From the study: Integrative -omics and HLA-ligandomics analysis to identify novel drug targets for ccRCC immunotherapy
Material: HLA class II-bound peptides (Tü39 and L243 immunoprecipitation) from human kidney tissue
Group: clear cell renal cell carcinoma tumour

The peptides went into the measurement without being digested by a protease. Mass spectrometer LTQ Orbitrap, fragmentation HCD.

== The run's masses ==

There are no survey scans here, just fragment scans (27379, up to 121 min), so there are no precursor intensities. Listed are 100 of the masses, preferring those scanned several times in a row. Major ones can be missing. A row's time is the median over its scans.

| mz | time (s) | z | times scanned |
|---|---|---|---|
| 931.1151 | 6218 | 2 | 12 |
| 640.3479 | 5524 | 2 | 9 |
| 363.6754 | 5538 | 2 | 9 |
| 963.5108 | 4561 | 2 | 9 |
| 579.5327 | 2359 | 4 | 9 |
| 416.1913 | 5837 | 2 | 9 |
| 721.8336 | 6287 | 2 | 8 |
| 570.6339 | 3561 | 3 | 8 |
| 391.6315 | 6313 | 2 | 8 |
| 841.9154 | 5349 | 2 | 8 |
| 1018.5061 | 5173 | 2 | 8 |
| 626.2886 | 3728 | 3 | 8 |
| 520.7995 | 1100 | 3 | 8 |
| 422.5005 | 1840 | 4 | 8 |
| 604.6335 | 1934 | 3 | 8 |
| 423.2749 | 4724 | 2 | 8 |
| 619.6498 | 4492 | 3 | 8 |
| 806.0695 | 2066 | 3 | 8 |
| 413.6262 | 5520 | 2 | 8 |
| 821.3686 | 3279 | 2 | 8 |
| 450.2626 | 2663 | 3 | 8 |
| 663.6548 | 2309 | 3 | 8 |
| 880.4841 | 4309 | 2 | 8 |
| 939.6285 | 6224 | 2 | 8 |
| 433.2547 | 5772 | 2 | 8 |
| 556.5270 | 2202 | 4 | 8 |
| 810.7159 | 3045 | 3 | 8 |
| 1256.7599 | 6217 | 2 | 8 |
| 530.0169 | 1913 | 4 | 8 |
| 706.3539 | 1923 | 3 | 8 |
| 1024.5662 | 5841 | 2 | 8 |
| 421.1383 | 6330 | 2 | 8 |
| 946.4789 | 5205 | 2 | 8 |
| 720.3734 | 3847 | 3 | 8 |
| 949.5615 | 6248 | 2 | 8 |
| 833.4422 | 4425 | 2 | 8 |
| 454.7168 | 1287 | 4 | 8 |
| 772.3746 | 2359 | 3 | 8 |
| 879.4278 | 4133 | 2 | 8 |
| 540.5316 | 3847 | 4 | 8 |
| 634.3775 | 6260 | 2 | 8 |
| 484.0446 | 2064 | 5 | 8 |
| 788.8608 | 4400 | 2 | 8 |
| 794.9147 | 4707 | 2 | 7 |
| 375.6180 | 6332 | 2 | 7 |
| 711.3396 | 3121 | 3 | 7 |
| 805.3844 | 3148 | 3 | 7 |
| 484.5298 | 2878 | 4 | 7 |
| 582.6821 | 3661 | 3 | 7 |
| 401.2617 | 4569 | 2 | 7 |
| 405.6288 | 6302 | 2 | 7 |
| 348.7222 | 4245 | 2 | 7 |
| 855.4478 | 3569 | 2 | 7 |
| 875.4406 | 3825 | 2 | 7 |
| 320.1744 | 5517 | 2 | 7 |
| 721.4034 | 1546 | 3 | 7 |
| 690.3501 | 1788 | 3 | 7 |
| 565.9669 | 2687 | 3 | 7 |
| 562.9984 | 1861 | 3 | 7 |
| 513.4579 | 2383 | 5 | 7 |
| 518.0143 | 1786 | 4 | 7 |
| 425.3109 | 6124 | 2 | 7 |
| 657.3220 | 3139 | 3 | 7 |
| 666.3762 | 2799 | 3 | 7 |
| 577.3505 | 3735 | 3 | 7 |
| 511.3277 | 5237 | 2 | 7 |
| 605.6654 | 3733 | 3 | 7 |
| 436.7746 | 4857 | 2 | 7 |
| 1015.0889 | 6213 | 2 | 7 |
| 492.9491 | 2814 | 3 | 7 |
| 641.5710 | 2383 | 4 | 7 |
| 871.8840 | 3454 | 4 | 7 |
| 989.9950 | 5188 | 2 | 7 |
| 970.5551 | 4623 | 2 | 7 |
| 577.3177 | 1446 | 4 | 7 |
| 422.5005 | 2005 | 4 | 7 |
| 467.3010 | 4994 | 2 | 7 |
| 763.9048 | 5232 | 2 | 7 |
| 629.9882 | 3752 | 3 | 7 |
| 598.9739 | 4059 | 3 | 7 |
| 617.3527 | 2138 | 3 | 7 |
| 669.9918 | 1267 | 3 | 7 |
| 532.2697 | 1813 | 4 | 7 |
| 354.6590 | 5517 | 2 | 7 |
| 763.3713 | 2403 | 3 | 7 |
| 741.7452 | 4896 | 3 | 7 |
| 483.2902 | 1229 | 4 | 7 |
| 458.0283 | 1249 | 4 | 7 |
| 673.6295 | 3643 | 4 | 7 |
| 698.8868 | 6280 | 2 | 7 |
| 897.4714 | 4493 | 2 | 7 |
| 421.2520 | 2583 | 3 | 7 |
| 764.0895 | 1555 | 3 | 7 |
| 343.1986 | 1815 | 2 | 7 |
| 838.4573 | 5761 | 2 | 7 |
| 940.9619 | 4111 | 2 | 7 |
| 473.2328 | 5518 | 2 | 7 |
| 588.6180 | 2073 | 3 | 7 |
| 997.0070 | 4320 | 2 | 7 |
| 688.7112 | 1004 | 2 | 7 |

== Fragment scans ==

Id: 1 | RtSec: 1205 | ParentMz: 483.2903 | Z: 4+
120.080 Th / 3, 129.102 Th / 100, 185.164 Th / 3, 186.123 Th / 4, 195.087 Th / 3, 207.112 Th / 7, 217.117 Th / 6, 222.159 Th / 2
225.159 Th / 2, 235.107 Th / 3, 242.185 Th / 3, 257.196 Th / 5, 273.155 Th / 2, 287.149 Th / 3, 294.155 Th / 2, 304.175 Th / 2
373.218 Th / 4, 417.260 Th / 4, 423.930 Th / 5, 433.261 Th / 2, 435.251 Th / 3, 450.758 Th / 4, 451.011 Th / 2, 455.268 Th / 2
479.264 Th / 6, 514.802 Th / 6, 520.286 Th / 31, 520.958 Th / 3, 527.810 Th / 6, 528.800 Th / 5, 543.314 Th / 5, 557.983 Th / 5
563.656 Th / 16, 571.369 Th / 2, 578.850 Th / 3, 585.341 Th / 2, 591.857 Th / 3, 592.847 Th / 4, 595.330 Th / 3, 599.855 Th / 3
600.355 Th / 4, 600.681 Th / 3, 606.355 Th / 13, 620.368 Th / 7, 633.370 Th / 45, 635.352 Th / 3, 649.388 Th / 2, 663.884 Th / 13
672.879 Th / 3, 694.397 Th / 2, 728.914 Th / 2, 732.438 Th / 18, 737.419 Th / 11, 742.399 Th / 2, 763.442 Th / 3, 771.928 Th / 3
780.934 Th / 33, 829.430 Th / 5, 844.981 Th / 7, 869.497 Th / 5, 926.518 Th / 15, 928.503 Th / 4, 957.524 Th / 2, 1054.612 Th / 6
Best match: IKKSFSGKKGHVLFRPT
Certainty: very strong
Protein: Inter-alpha-trypsin inhibitor heavy chain H1 (ITIH1, P19827)
Interpreted peaks: 120.08: Imm-F, 186.12: internal GK, 195.09: internal GH, 207.11: internal SF-CO, 217.12: y2+, 225.16: b2-NH3+, 235.11: internal SF, 242.19: b2+, 257.20: internal KK, 273.16: internal SGK, 294.16: internal GHV, 304.18: internal FR, 373.22: y3+, 417.26: internal LFR, 433.26: b12+++, 435.25: y7++, 520.29: y4+, 520.96: y14+++, 527.81: y9++, 563.66: y15+++, 591.86: y10++, 599.86: b11++, 600.36: b11++ isotope, 606.36: y16+++, 620.37: y11++, 633.37: y5+, 649.39: b12++, 663.88: y12++, 732.44: y6+, 737.42: y13++, 771.93: y14-H2O++, 780.93: y14++, 844.98: y15++, 869.50: y7+, 926.52: y8+, 1054.61: y9+

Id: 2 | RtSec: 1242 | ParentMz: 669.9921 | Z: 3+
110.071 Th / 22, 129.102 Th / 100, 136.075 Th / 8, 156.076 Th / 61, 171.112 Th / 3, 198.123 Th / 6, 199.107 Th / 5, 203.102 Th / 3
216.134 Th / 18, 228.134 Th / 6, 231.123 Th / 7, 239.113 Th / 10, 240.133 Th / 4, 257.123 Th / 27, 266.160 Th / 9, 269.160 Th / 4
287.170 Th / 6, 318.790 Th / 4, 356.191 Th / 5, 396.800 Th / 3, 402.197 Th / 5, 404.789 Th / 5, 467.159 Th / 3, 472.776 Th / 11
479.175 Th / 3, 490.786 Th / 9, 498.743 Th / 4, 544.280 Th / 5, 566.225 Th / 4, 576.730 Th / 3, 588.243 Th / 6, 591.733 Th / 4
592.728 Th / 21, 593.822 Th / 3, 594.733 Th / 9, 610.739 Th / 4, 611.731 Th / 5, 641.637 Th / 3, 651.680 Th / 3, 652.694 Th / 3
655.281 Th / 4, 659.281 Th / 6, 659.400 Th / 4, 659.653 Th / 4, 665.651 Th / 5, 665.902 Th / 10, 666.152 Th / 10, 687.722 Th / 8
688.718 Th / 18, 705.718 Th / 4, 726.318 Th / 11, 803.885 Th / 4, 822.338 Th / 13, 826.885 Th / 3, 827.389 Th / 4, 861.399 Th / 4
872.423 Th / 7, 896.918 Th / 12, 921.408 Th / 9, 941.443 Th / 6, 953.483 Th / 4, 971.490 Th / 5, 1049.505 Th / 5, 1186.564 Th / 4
Best match: SKADYEKHKVYACEVTH
Certainty: very strong
Protein: Immunoglobulin kappa constant (IGKC, P01834) (or a close relative)
Interpreted peaks: 110.07: Imm-H, 136.08: Imm-Y, 156.08: y1+, 198.12: b2-H2O+, 199.11: b2-NH3+, 216.13: b2+, 239.11: y2-H2O+, 257.12: y2+, 266.16: internal KH, 269.16: b3-H2O+, 287.17: b3+, 356.19: y3+, 402.20: b4+, 467.16: internal YACE, 479.18: internal ADYE, 544.28: b9++, 588.24: y5+, 659.28: y6+, 803.89: y13++, 822.34: y7+, 826.89: b14++, 827.39: b14++ isotope, 861.40: y14++, 896.92: y15++, 921.41: y8+, 941.44: b8-H2O+, 1049.51: y9+, 1186.56: y10+

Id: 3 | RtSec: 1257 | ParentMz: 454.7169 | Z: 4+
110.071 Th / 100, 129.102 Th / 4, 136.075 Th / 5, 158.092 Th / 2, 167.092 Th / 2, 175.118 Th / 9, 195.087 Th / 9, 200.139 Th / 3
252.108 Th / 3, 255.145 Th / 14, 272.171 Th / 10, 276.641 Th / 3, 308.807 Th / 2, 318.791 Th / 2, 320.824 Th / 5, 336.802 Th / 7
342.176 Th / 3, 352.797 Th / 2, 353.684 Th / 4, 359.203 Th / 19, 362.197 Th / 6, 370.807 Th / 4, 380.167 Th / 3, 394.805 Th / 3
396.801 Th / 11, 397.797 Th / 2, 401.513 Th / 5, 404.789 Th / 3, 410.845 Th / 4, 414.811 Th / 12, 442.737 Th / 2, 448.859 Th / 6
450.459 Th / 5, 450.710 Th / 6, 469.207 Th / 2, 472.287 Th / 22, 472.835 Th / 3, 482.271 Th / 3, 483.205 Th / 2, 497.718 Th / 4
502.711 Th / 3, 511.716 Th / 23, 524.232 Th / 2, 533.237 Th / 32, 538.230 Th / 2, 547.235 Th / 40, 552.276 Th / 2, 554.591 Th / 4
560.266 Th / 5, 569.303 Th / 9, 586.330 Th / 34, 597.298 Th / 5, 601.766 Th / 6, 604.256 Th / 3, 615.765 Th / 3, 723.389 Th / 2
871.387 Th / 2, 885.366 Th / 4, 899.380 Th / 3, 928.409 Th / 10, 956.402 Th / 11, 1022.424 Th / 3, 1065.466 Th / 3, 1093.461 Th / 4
Best match: HGGQYRCYGAHNLSPR
Certainty: very strong
Protein: Leukocyte immunoglobulin-like receptor subfamily B member 5 (LILRB5, O75023)
Interpreted peaks: 110.07: Imm-H, 136.08: Imm-Y, 158.09: y1-NH3+, 167.09: a2+, 175.12: y1+, 195.09: b2+, 252.11: b3+, 255.15: y2-NH3+, 272.17: y2+, 342.18: y3-NH3+, 353.68: y6-NH3++, 359.20: y3+, 362.20: y6++, 380.17: b4+, 410.85: b11+++, 448.86: b12+++, 450.46: p-NH3++++, 450.71: p-NH3++++ isotope, 472.29: y4+, 483.21: b8++, 502.71: b9-H2O++, 511.72: b9++, 538.23: b10-H2O++, 547.24: b10++, 560.27: y15+++, 569.30: y5-NH3+, 586.33: y5+, 615.77: b11++, 723.39: y6+, 1022.42: b9+, 1065.47: a10+, 1093.46: b10+

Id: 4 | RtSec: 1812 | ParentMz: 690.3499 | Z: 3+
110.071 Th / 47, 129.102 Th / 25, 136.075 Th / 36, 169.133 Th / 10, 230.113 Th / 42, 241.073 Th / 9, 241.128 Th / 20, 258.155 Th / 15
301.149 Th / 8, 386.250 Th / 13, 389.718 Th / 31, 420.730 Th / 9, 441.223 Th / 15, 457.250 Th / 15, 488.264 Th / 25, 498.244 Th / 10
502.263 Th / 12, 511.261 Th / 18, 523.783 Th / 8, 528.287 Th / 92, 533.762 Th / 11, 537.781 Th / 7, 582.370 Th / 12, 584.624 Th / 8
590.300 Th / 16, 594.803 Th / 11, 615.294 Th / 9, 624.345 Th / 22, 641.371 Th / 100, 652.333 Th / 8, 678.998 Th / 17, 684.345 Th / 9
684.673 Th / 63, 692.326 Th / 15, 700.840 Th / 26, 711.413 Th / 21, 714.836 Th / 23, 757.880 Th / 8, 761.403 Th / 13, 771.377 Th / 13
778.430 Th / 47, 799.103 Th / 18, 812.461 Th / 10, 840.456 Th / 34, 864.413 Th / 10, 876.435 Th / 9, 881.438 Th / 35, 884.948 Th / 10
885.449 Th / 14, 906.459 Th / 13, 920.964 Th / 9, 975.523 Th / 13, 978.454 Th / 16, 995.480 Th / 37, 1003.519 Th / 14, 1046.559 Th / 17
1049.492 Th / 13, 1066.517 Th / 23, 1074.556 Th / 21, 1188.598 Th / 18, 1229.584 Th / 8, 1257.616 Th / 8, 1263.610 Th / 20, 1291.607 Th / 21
Best match: TRKPVEEYANCHLARAPN
Certainty: very strong
Protein: Serotransferrin (TF, P02787)
Interpreted peaks: 110.07: Imm-H, 136.08: Imm-Y, 230.11: y2+, 241.07: internal CH, 241.13: b2-NH3+, 258.16: b2+, 301.15: y3+, 386.25: b3+, 389.72: y7++, 420.73: b7++, 441.22: y8++, 457.25: y4+, 498.24: y9++, 502.26: b8++, 511.26: y5-NH3+, 528.29: y5+, 533.76: y10++, 537.78: b9++, 582.37: b5+, 594.80: b10++, 615.29: y11++, 624.35: y6-NH3+, 641.37: y6+, 684.35: p-H2O+++, 684.67: p-NH3+++, 711.41: b6+, 714.84: b12++, 761.40: y7-NH3+, 771.38: b13++, 778.43: y7+, 812.46: a7+, 840.46: b7+, 864.41: y8-NH3+, 876.44: b15-NH3++, 881.44: y8+, 884.95: b15++, 885.45: b15++ isotope, 975.52: a8+, 978.45: y9-NH3+, 995.48: y9+, 1003.52: b8+, 1046.56: a9+, 1049.49: y10-NH3+, 1066.52: y10+, 1074.56: b9+, 1188.60: b10+, 1229.58: y11+, 1263.61: a11+, 1291.61: b11+

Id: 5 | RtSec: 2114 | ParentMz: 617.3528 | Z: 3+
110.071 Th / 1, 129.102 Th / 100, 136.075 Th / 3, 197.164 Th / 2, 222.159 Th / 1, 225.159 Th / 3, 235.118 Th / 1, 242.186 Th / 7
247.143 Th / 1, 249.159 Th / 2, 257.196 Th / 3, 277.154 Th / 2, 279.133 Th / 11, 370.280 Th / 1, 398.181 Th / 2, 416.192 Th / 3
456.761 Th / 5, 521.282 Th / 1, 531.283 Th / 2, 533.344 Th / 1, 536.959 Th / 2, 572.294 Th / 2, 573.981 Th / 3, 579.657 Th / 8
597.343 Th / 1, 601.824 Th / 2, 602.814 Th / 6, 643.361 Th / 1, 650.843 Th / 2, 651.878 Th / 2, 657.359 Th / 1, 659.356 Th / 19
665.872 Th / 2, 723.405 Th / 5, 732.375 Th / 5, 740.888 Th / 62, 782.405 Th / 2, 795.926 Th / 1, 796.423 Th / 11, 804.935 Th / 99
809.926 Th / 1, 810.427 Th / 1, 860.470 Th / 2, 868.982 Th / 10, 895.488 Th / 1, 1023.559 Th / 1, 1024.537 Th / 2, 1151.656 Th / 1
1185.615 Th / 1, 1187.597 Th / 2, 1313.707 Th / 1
Best match: LKKYLYEIARRHPY
Certainty: very strong
Protein: Albumin (ALB, P02768)
Interpreted peaks: 110.07: Imm-H, 136.08: Imm-Y, 225.16: b2-NH3+, 235.12: internal HP, 242.19: b2+, 249.16: internal YL-CO, 257.20: internal KK, 277.15: internal YL, 279.13: y2+, 370.28: b3+, 398.18: y3-H2O+, 416.19: y3+, 456.76: y7++, 521.28: y8++, 533.34: b4+, 536.96: y12+++, 572.29: y4+, 579.66: y13+++, 602.81: y9++, 650.84: y10-NH3++, 659.36: y10++, 732.38: y11-NH3++, 740.89: y11++, 782.41: y6-NH3+, 795.93: y12-H2O++, 796.42: y12-NH3++, 804.94: y12++, 860.47: y13-NH3++, 868.98: y13++, 895.49: y7-NH3+, 1024.54: y8-NH3+, 1187.60: y9-NH3+

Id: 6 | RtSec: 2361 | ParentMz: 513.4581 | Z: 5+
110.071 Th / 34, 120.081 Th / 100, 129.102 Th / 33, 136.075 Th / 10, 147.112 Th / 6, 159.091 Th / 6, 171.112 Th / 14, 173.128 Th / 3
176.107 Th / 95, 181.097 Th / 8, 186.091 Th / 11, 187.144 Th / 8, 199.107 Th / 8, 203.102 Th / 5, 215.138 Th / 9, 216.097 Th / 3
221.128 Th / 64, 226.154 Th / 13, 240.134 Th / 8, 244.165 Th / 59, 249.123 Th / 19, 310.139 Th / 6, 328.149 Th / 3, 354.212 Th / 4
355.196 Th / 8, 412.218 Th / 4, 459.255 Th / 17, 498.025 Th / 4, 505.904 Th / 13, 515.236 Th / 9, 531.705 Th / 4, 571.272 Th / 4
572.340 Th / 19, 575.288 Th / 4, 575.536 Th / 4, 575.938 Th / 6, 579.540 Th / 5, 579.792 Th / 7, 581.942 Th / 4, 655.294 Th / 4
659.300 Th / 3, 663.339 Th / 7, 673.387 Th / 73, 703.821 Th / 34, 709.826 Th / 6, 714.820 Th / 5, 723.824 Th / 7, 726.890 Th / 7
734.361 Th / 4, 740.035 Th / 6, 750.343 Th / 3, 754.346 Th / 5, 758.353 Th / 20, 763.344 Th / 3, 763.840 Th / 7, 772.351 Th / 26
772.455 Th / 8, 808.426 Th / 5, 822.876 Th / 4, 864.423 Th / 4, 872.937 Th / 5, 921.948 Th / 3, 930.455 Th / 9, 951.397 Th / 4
Best match: FTPTEKDEYACRVNHVTLSQPK
Certainty: very strong
Protein: Beta-2-microglobulin (B2M, P61769)
Interpreted peaks: 110.07: Imm-H, 120.08: Imm-F, 129.10: y1-H2O+, 136.08: Imm-Y, 147.11: y1+, 171.11: internal TP-CO, 181.10: internal TP-H2O, 187.14: internal TL-CO, 199.11: internal TP, 215.14: internal TL, 216.10: internal SQ, 221.13: a2+, 226.15: y2-H2O+, 244.17: y2+, 249.12: b2+, 310.14: internal PTE-H2O, 328.15: internal PTE, 354.21: y3-H2O+, 355.20: y3-NH3+, 459.26: y4+, 571.27: internal PTEKD, 572.34: y5+, 663.34: y17+++, 673.39: y6+, 726.89: y13++, 740.04: y19+++, 772.46: y7+, 808.43: y14++, 864.42: y15-NH3++, 872.94: y15++, 921.95: y16-NH3++, 930.46: y16++

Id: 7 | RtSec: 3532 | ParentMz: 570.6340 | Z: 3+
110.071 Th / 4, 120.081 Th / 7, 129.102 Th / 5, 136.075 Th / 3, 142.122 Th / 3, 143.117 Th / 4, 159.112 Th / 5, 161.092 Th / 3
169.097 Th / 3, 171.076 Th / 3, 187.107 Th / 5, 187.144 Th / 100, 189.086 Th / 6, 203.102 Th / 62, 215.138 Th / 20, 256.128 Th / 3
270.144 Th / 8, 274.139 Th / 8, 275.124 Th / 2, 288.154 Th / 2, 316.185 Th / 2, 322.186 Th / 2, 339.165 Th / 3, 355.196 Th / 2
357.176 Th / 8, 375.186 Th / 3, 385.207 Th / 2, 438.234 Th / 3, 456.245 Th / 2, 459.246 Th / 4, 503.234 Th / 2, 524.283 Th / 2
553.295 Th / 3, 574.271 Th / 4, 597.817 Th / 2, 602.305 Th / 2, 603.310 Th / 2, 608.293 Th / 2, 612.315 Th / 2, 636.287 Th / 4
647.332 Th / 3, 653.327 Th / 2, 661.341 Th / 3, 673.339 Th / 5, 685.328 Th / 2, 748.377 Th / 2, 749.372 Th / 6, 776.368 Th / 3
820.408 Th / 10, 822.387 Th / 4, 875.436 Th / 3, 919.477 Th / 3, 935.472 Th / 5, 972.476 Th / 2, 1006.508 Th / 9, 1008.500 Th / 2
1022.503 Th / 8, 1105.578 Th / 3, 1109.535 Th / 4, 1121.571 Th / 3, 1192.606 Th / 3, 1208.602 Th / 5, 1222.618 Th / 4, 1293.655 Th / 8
Best match: TLTSVSVFVDHHLAPS
Certainty: very strong
Protein: Complement C4-A (C4A, P0C0L4) (or a close relative)
Interpreted peaks: 110.07: Imm-H, 120.08: Imm-F, 159.11: internal SV-CO, 161.09: internal TS-CO, 169.10: internal AP, 171.08: internal TS-H2O, 187.11: internal SV, 187.14: a2+, 189.09: internal TS, 203.10: y2+, 215.14: b2+, 256.13: y3-H2O+, 270.14: internal TSV-H2O, 274.14: y3+, 275.12: internal HH, 288.15: internal TSV, 316.19: b3+, 322.19: internal HLA, 375.19: internal TSVS, 385.21: b4-H2O+, 459.25: internal HHLA, 503.23: internal DHHL, 524.28: y5+, 653.33: b12-H2O++, 661.34: y6+, 748.38: y14++, 776.37: y7+, 875.44: y8+, 1022.50: y9+, 1121.57: y10+, 1208.60: y11+

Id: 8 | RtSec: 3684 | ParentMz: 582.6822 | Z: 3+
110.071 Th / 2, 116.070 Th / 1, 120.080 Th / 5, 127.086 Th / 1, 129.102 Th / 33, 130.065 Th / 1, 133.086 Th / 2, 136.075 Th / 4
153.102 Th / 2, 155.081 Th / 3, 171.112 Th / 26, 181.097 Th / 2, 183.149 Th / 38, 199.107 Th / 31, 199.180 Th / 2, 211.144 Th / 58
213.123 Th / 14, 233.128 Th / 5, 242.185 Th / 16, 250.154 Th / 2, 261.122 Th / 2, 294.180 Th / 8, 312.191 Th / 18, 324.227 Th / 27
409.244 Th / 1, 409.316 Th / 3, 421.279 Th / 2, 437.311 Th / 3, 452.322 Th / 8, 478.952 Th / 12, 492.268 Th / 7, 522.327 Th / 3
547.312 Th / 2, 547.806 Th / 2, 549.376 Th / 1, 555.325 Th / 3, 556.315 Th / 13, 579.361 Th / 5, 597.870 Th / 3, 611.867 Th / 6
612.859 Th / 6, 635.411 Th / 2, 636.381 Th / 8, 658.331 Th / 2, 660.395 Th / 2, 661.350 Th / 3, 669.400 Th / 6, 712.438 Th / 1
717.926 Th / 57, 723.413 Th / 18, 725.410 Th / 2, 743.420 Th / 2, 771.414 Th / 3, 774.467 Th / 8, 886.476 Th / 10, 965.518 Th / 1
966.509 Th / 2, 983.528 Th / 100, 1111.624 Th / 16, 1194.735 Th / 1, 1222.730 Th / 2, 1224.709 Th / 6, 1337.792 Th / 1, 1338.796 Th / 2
Best match: TPLPLIKPYSGPRLPP
Certainty: very strong
Protein: Transcription initiation factor TFIID subunit 9 (TAF9, Q16594)
Interpreted peaks: 116.07: y1+, 127.09: internal GP-CO, 136.08: Imm-Y, 155.08: internal GP, 171.11: a2+, 181.10: b2-H2O+, 183.15: internal PL-CO, 199.11: b2+, 211.14: internal PL, 213.12: y2+, 233.13: internal PY-CO, 242.19: internal IK, 261.12: internal PY, 294.18: b3-H2O+, 312.19: b3+, 324.23: internal LPL, 409.24: b4+, 421.28: internal PLPL, 437.31: internal LPLI, 452.32: internal PLIK, 478.95: y13+++, 492.27: y9++, 522.33: b5+, 547.31: b10-NH3++, 547.81: y10-NH3++, 549.38: internal PLIKP, 556.32: y10++, 579.36: y5+, 612.86: y11++, 635.41: b6+, 636.38: y6+, 658.33: internal PYSGPR, 660.40: y12-H2O++, 669.40: y12++, 712.44: internal PLIKPY, 717.93: y13++, 723.41: y7+, 774.47: y14++, 886.48: y8+, 965.52: y9-H2O+, 966.51: y9-NH3+, 983.53: y9+, 1111.62: y10+, 1224.71: y11+, 1337.79: y12+, 1338.80: y12+ isotope

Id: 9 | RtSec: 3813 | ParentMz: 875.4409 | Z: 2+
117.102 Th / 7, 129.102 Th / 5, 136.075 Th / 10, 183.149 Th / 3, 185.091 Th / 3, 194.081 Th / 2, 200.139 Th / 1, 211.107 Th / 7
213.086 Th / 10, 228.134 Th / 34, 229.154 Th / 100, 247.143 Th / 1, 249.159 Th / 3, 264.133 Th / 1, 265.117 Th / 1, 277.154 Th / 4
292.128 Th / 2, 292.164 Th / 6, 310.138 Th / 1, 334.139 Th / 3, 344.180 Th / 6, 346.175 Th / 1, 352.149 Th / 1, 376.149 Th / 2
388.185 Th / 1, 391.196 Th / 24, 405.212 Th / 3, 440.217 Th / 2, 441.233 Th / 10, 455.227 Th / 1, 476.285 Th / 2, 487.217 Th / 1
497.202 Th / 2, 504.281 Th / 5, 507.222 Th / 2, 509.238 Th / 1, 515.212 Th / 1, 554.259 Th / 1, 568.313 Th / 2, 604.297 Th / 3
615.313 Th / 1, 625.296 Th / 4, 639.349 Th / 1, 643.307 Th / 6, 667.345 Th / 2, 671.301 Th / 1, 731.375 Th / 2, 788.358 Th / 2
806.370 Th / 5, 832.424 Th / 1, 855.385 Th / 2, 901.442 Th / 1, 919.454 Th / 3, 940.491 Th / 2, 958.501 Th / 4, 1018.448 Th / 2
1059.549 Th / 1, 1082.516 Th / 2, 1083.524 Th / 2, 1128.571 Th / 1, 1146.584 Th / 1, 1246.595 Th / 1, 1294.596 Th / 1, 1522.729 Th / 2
Best match: VQYIYKYTSYPDPI
Certainty: very strong
Protein: Tumor necrosis factor ligand superfamily member 10 (TNFSF10, P50591)
Interpreted peaks: 136.08: Imm-Y, 185.09: internal PD-CO, 200.14: a2+, 211.11: b2-NH3+, 213.09: internal PD, 228.13: b2+, 229.15: y2+, 249.16: internal YI-CO, 264.13: internal QY-CO, 265.12: internal YT, 277.15: internal YI, 292.13: internal QY, 292.16: internal YK, 310.14: internal PDP, 334.14: internal YTS-H2O, 344.18: y3+, 352.15: internal YTS, 376.15: internal YPD, 391.20: b3+, 405.21: internal QYI, 440.22: internal YIY, 441.23: y4+, 455.23: internal YKY, 476.29: a4+, 504.28: b4+, 515.21: internal YTSY, 568.31: internal YIYK, 604.30: y5+, 639.35: a5+, 667.35: b5+, 940.49: b7-H2O+, 958.50: b7+, 1059.55: b8+, 1083.52: y9+, 1128.57: b9-H2O+, 1146.58: b9+, 1246.60: y10+

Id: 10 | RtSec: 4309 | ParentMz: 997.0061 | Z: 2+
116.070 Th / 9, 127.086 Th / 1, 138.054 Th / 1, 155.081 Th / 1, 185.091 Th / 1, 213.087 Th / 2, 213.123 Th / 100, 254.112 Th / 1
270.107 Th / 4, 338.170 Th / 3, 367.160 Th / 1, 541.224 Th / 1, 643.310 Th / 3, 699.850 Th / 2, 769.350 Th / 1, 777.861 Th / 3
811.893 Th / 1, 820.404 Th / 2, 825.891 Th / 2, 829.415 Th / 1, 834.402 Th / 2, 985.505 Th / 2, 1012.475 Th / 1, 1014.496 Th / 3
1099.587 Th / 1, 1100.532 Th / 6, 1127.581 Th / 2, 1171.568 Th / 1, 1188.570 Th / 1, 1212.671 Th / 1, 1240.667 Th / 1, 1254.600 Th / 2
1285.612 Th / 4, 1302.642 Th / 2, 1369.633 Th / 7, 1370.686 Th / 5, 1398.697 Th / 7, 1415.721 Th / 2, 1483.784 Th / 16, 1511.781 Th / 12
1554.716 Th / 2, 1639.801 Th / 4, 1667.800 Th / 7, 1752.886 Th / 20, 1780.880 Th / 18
Best match: GPDPSSPAFRIEDANLIPP
Certainty: very strong
Protein: Thrombospondin-1 (THBS1, P07996)
Interpreted peaks: 116.07: y1+, 127.09: a2+, 155.08: b2+, 185.09: internal PS, 213.09: internal PD, 213.12: y2+, 270.11: b3+, 367.16: b4+, 541.22: b6+, 769.35: b15-NH3++, 777.86: b15++, 825.89: b16-NH3++, 834.40: b16++, 1012.48: b10+, 1254.60: b12+, 1369.63: b13+, 1554.72: b15+, 1639.80: a16+, 1667.80: b16+, 1752.89: a17+, 1780.88: b17+

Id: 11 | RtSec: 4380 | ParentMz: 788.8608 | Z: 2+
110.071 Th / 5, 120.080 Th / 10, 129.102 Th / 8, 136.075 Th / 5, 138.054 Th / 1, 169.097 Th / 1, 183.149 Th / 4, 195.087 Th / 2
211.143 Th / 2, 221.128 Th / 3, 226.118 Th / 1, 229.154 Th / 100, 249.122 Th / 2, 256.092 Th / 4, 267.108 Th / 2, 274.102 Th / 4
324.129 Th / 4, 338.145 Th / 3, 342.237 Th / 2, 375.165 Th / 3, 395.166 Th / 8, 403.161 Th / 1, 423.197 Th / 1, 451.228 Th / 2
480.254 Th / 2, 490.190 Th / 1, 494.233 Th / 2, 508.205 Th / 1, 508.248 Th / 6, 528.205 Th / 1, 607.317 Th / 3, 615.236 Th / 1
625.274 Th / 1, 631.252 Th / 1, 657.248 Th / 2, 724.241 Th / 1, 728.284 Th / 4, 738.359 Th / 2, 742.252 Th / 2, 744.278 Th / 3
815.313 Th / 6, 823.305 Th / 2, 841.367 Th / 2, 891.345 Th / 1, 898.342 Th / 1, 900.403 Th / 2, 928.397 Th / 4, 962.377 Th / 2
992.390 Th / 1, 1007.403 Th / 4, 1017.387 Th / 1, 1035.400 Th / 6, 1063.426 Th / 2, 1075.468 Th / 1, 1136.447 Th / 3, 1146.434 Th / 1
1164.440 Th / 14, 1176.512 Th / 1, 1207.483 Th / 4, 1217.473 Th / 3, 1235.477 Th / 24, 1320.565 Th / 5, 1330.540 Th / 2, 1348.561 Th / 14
Best match: GDTFSCMVGHEALPL
Certainty: very strong
Protein: Immunoglobulin heavy constant alpha 1 (IGHA1, P01876)
Interpreted peaks: 110.07: Imm-H, 120.08: Imm-F, 195.09: internal GH, 211.14: y2-H2O+, 221.13: internal TF-CO, 229.15: y2+, 249.12: internal TF, 256.09: b3-H2O+, 267.11: internal HE, 274.10: b3+, 324.13: internal GHE, 338.15: internal HEA, 342.24: y3+, 395.17: internal GHEA, 403.16: b4-H2O+, 423.20: internal VGHE, 451.23: internal HEAL, 490.19: b5-H2O+, 508.21: b5+, 724.24: b7-H2O+, 742.25: b7+, 823.31: b8-H2O+, 898.34: b9+, 1007.40: a10+, 1017.39: b10-H2O+, 1035.40: b10+, 1136.45: a11+, 1146.43: b11-H2O+, 1164.44: b11+, 1207.48: a12+, 1217.47: b12-H2O+, 1235.48: b12+, 1320.57: a13+, 1330.54: b13-H2O+, 1348.56: b13+

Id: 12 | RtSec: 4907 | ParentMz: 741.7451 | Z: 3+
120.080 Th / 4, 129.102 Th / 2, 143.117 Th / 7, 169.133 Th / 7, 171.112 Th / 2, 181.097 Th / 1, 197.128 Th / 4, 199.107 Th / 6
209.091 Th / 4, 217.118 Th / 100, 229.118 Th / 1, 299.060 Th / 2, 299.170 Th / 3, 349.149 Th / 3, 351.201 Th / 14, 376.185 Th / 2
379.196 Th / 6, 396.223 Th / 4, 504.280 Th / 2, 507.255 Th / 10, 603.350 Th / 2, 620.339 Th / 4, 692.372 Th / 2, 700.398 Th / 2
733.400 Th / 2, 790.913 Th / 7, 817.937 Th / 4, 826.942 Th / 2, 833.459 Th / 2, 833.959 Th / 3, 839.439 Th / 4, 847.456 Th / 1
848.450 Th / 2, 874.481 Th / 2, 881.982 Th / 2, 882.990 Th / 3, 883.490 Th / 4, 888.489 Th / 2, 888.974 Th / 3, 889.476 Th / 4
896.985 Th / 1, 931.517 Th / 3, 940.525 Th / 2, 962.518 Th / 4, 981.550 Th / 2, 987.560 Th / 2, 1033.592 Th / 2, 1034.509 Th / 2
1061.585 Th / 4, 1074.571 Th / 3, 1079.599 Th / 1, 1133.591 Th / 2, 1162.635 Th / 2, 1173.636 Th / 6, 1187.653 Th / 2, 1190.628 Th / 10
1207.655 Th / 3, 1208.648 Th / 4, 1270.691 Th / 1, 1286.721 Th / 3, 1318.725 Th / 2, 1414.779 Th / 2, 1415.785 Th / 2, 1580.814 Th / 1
Best match: EPGLQIWRVEKFDLVPVPT
Certainty: weak
Protein: Gelsolin (GSN, P06396), if the peptide is right
Interpreted peaks: 120.08: Imm-F, 143.12: internal GL-CO, 169.13: internal VP-CO, 171.11: internal GL, 197.13: internal VP, 199.11: a2+, 209.09: b2-H2O+, 217.12: y2+, 229.12: internal VE, 299.17: internal GLQ, 376.19: internal FDL, 379.20: b4-H2O+, 396.22: internal PGLQ, 504.28: internal VEKF, 507.26: b5-H2O+, 620.34: b6-H2O+, 700.40: y12++, 733.40: b12-H2O++, 790.91: b13-H2O++, 847.46: b14-H2O++, 896.99: b15-H2O++, 962.52: b8-H2O+, 1061.59: b9-H2O+, 1079.60: b9+, 1190.63: b10-H2O+, 1208.65: b10+, 1318.73: b11-H2O+, 1580.81: b13-H2O+

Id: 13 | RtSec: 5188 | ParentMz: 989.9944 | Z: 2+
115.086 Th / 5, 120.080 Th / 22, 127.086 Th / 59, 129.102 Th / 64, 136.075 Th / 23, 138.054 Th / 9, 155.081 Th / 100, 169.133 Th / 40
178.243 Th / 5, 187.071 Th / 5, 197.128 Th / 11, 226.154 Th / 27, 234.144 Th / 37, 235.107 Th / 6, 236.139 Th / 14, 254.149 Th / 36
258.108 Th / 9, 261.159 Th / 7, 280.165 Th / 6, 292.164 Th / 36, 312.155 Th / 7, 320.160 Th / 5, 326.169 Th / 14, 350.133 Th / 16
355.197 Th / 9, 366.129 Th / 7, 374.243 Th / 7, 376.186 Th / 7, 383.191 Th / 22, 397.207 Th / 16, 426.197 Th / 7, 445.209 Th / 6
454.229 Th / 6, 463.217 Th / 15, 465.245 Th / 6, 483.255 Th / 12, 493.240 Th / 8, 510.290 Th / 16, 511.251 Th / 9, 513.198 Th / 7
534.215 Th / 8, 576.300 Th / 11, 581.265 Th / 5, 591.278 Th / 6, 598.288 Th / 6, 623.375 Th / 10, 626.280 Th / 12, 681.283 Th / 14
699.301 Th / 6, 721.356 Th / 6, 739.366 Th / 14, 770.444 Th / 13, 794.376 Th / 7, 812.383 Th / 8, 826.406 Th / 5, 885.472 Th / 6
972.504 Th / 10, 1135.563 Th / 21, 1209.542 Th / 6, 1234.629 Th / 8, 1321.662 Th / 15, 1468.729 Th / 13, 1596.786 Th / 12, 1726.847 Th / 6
Best match: GPVEGAFSVYSDFLLYKS
Certainty: very strong
Protein: Cathepsin B (CTSB, P07858)
Interpreted peaks: 120.08: Imm-F, 127.09: a2+, 136.08: Imm-Y, 155.08: b2+, 169.13: internal PV-CO, 187.07: internal EG, 197.13: internal PV, 226.15: a3+, 234.14: y2+, 235.11: internal FS, 236.14: b3-H2O+, 254.15: b3+, 258.11: internal EGA, 261.16: internal FL, 292.16: internal YK, 326.17: internal PVE, 350.13: internal SDF, 355.20: a4+, 366.13: internal YSD, 374.24: internal FLL, 376.19: internal DFL, 383.19: b4+, 397.21: y3+, 454.23: internal PVEGA, 463.22: internal SDFL, 483.26: a6+, 493.24: b6-H2O+, 510.29: y4+, 511.25: b6+, 513.20: internal YSDF, 623.38: y5+, 770.44: y6+, 826.41: b9-H2O+, 885.47: y7+, 972.50: y8+, 1135.56: y9+, 1209.54: b12+, 1234.63: y10+, 1321.66: y11+, 1468.73: y12+, 1596.79: y14+

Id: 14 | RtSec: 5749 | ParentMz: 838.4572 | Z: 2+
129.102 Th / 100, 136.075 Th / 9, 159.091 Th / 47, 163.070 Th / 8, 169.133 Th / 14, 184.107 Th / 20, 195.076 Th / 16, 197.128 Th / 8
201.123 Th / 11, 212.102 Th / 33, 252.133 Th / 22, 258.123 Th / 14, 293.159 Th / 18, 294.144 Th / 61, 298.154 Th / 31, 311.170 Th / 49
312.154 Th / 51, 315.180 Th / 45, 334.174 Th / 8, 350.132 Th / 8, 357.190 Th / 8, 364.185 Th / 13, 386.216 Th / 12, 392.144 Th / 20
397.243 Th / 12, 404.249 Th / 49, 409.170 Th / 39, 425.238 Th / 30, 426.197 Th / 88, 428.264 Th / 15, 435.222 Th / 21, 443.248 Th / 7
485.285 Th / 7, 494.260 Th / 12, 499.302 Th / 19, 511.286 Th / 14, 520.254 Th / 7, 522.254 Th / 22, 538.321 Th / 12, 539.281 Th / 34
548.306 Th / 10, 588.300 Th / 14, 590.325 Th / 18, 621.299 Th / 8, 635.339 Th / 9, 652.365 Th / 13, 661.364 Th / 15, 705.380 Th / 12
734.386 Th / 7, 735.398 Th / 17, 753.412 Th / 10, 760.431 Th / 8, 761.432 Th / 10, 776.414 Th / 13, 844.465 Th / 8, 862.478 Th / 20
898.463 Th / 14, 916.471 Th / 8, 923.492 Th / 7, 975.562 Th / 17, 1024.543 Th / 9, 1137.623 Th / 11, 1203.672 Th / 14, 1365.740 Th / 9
Best match: NPVDILTYVAWKISG
Certainty: moderate
Not ruled out: NPVDILTYVAWKLSG, very weak
The sequence fits with Ile and with Leu.
Protein: L-lactate dehydrogenase A chain (LDHA, P00338) (or a close relative)
Interpreted peaks, taking the likeliest candidate: 136.08: Imm-Y, 159.09: Imm-W, 163.07: y2+, 169.13: internal PV-CO, 184.11: a2+, 195.08: b2-NH3+, 197.13: internal PV, 201.12: internal IS, 212.10: b2+, 258.12: internal AW, 293.16: b3-H2O+, 294.14: b3-NH3+, 311.17: b3+, 312.15: internal PVD, 315.18: internal WK, 334.17: internal YVA, 357.19: internal VAW, 364.19: internal TYV, 386.22: internal AWK, 404.25: y4+, 409.17: b4-NH3+, 425.24: internal PVDI, 426.20: b4+, 428.26: internal WKI, 435.22: internal TYVA, 443.25: internal DILT, 485.29: internal VAWK, 499.30: internal AWKI, 511.29: a5+, 520.25: internal YVAW, 522.25: b5-NH3+, 538.32: internal PVDIL, 539.28: b5+, 590.33: y5+, 635.34: b6-NH3+, 652.37: b6+, 661.36: y6+, 735.40: b7-H2O+, 753.41: b7+, 760.43: y7+, 898.46: b8-H2O+, 916.47: b8+, 923.49: y8+, 1024.54: y9+, 1137.62: y10+, 1365.74: y12+

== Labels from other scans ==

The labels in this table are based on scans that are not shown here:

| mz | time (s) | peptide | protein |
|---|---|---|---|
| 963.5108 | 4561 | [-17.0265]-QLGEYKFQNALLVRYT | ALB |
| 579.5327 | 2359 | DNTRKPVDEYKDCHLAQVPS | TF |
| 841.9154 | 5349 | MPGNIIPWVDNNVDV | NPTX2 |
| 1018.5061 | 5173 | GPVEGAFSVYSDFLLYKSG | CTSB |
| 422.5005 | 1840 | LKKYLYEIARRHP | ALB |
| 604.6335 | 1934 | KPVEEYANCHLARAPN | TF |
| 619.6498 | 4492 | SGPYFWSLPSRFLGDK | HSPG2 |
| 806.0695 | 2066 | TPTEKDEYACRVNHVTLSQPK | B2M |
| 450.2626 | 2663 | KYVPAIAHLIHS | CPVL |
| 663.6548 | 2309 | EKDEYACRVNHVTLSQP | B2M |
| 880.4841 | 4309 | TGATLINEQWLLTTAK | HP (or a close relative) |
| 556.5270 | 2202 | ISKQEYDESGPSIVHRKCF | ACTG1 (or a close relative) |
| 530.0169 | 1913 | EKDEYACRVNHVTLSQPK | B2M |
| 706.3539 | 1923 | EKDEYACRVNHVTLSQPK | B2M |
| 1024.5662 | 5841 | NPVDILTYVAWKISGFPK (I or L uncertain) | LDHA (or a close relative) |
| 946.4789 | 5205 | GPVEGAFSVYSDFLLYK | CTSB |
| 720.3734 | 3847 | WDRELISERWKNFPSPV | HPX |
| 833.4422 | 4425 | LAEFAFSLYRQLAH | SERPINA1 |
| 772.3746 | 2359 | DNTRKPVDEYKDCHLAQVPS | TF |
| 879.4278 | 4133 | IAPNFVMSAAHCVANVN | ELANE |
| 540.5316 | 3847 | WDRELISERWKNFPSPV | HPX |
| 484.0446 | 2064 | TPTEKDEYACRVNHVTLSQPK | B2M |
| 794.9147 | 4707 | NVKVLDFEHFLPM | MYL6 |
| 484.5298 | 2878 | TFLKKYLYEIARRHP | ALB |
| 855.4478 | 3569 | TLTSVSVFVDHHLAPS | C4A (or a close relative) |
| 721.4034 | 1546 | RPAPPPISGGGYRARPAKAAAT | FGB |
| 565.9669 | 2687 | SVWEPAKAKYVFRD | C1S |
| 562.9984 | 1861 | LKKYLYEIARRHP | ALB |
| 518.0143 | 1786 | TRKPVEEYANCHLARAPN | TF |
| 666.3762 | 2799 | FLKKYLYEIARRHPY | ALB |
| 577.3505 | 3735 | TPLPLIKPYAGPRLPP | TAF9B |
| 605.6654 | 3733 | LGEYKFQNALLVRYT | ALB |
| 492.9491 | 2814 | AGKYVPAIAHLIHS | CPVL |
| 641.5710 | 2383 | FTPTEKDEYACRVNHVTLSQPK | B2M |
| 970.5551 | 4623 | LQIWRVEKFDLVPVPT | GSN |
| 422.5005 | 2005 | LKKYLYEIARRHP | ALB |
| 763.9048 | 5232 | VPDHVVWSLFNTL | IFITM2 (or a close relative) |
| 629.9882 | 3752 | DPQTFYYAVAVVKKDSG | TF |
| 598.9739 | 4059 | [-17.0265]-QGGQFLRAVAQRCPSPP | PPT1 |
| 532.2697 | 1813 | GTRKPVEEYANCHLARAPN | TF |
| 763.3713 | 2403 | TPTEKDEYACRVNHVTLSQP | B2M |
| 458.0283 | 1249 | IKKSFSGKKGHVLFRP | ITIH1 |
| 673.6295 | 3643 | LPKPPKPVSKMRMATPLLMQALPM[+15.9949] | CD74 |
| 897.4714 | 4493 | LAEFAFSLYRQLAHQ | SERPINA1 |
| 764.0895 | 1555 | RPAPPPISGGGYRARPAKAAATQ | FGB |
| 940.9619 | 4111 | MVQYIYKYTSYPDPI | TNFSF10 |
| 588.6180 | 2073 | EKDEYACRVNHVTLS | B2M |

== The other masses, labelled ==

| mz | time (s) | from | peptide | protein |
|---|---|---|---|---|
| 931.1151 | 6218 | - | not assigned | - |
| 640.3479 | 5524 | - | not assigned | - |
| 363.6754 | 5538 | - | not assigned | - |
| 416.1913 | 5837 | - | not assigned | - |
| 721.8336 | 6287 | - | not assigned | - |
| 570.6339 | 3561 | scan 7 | TLTSVSVFVDHHLAPS | C4A (or a close relative) |
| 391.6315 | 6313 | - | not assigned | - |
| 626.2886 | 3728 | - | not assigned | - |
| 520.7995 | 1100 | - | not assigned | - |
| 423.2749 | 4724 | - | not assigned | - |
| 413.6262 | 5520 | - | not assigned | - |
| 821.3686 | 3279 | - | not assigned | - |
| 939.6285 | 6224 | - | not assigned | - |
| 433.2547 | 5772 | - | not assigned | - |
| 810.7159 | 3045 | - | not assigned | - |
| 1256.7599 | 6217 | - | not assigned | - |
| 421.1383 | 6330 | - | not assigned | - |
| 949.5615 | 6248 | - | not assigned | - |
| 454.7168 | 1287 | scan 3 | HGGQYRCYGAHNLSPR | LILRB5 |
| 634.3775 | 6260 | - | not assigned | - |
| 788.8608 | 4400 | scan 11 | GDTFSCMVGHEALPL | IGHA1 |
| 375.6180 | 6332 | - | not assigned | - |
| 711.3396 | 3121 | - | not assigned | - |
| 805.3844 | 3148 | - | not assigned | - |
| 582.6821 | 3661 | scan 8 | TPLPLIKPYSGPRLPP | TAF9 |
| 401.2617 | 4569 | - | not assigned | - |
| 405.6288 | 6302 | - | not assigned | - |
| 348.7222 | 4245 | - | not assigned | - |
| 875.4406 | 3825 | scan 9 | VQYIYKYTSYPDPI | TNFSF10 |
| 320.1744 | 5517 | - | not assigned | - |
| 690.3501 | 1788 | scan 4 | TRKPVEEYANCHLARAPN | TF |
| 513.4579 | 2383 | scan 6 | FTPTEKDEYACRVNHVTLSQPK | B2M |
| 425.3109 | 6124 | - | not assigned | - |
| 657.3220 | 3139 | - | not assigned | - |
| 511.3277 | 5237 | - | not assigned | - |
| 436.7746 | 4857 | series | probably an ethoxylated polymer, in a series 44.026 Da apart in neutral mass | - |
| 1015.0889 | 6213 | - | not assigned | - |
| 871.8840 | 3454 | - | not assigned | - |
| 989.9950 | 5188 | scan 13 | GPVEGAFSVYSDFLLYKS | CTSB |
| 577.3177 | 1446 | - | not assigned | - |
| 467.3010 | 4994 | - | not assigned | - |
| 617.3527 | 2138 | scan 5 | LKKYLYEIARRHPY | ALB |
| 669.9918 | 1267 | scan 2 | SKADYEKHKVYACEVTH | IGKC (or a close relative) |
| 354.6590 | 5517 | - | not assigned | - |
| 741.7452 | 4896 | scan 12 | EPGLQIWRVEKFDLVPVPT (uncertain) | GSN, if the peptide is right |
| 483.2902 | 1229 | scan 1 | IKKSFSGKKGHVLFRPT | ITIH1 |
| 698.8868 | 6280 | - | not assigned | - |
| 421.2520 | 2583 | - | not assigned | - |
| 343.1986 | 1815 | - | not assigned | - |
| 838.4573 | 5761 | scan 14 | NPVDILTYVAWKISG (I or L uncertain) | LDHA (or a close relative) |
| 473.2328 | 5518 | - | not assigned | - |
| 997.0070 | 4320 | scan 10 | GPDPSSPAFRIEDANLIPP | THBS1 |
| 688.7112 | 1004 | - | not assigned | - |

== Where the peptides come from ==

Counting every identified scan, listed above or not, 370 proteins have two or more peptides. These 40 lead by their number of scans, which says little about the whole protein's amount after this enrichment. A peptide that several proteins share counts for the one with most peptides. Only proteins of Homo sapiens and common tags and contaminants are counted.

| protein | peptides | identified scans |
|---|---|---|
| Albumin (ALB, P02768) | 60 | 396 |
| Probable serine carboxypeptidase CPVL (CPVL, Q9H3G5) | 43 | 200 |
| Serotransferrin (TF, P02787) | 40 | 200 |
| Beta-2-microglobulin (B2M, P61769) | 30 | 199 |
| Gelsolin (GSN, P06396) | 62 | 171 |
| Alpha-1-antitrypsin (SERPINA1, P01009) | 21 | 161 |
| Fibrinogen beta chain (FGB, P02675) | 31 | 159 |
| Transforming growth factor-beta-induced protein ig-h3 (TGFBI, Q15582) | 42 | 137 |
| Glyceraldehyde-3-phosphate dehydrogenase (GAPDH, P04406) | 27 | 131 |
| Ferritin light chain (FTL, P02792) | 23 | 104 |
| Cofilin-1 (CFL1, P23528) | 27 | 101 |
| Hemopexin (HPX, P02790) | 26 | 92 |
| Alpha-2-macroglobulin (A2M, P01023) | 32 | 87 |
| HLA class II histocompatibility antigen gamma chain (CD74, P04233) | 24 | 82 |
| Immunoglobulin lambda constant 2 (IGLC2, P0DOY2) (or a close relative) | 22 | 81 |
| Cathepsin B (CTSB, P07858) | 18 | 80 |
| Myosin light polypeptide 6 (MYL6, P60660) | 10 | 80 |
| HLA class II histocompatibility antigen, DR alpha chain (HLA-DRA, P01903) | 41 | 76 |
| Apolipoprotein A-I (APOA1, P02647) | 30 | 76 |
| Complement C4-A (C4A, P0C0L4) (or a close relative) | 21 | 72 |
| Protein NDRG1 (NDRG1, Q92597) | 17 | 67 |
| Complement C1s subcomponent (C1S, P09871) | 18 | 65 |
| Apolipoprotein B-100 (APOB, P04114) | 18 | 61 |
| Serum amyloid A-1 protein (SAA1, P0DJI8) (or a close relative) | 16 | 57 |
| Immunoglobulin kappa constant (IGKC, P01834) (or a close relative) | 13 | 56 |
| Histone H2B type 1-D (H2BC5, P58876) (or a close relative) | 14 | 55 |
| HLA class II histocompatibility antigen, DR beta 5 chain (HLA-DRB5, Q30154) | 19 | 54 |
| Kininogen-1 (KNG1, P01042) | 13 | 54 |
| Immunoglobulin gamma-1 heavy chain (P0DOX5) (or a close relative) | 11 | 53 |
| Actin, cytoplasmic 2 (ACTG1, P63261) | 17 | 52 |
| Inter-alpha-trypsin inhibitor heavy chain H1 (ITIH1, P19827) | 10 | 52 |
| Fibronectin (FN1, P02751) | 18 | 49 |
| Plastin-2 (LCP1, P13796) | 24 | 46 |
| Myosin-9 (MYH9, P35579) | 21 | 46 |
| Phosphoglycerate kinase 1 (PGK1, P00558) | 15 | 45 |
| Glucose-6-phosphate isomerase (GPI, P06744) | 13 | 45 |
| Vimentin (VIM, P08670) | 27 | 44 |
| Tumor necrosis factor ligand superfamily member 10 (TNFSF10, P50591) | 11 | 43 |
| Palmitoyl-protein thioesterase 1 (PPT1, P50897) | 8 | 42 |
| Immunoglobulin lambda constant 3 (IGLC3, P0DOY3) | 5 | 42 |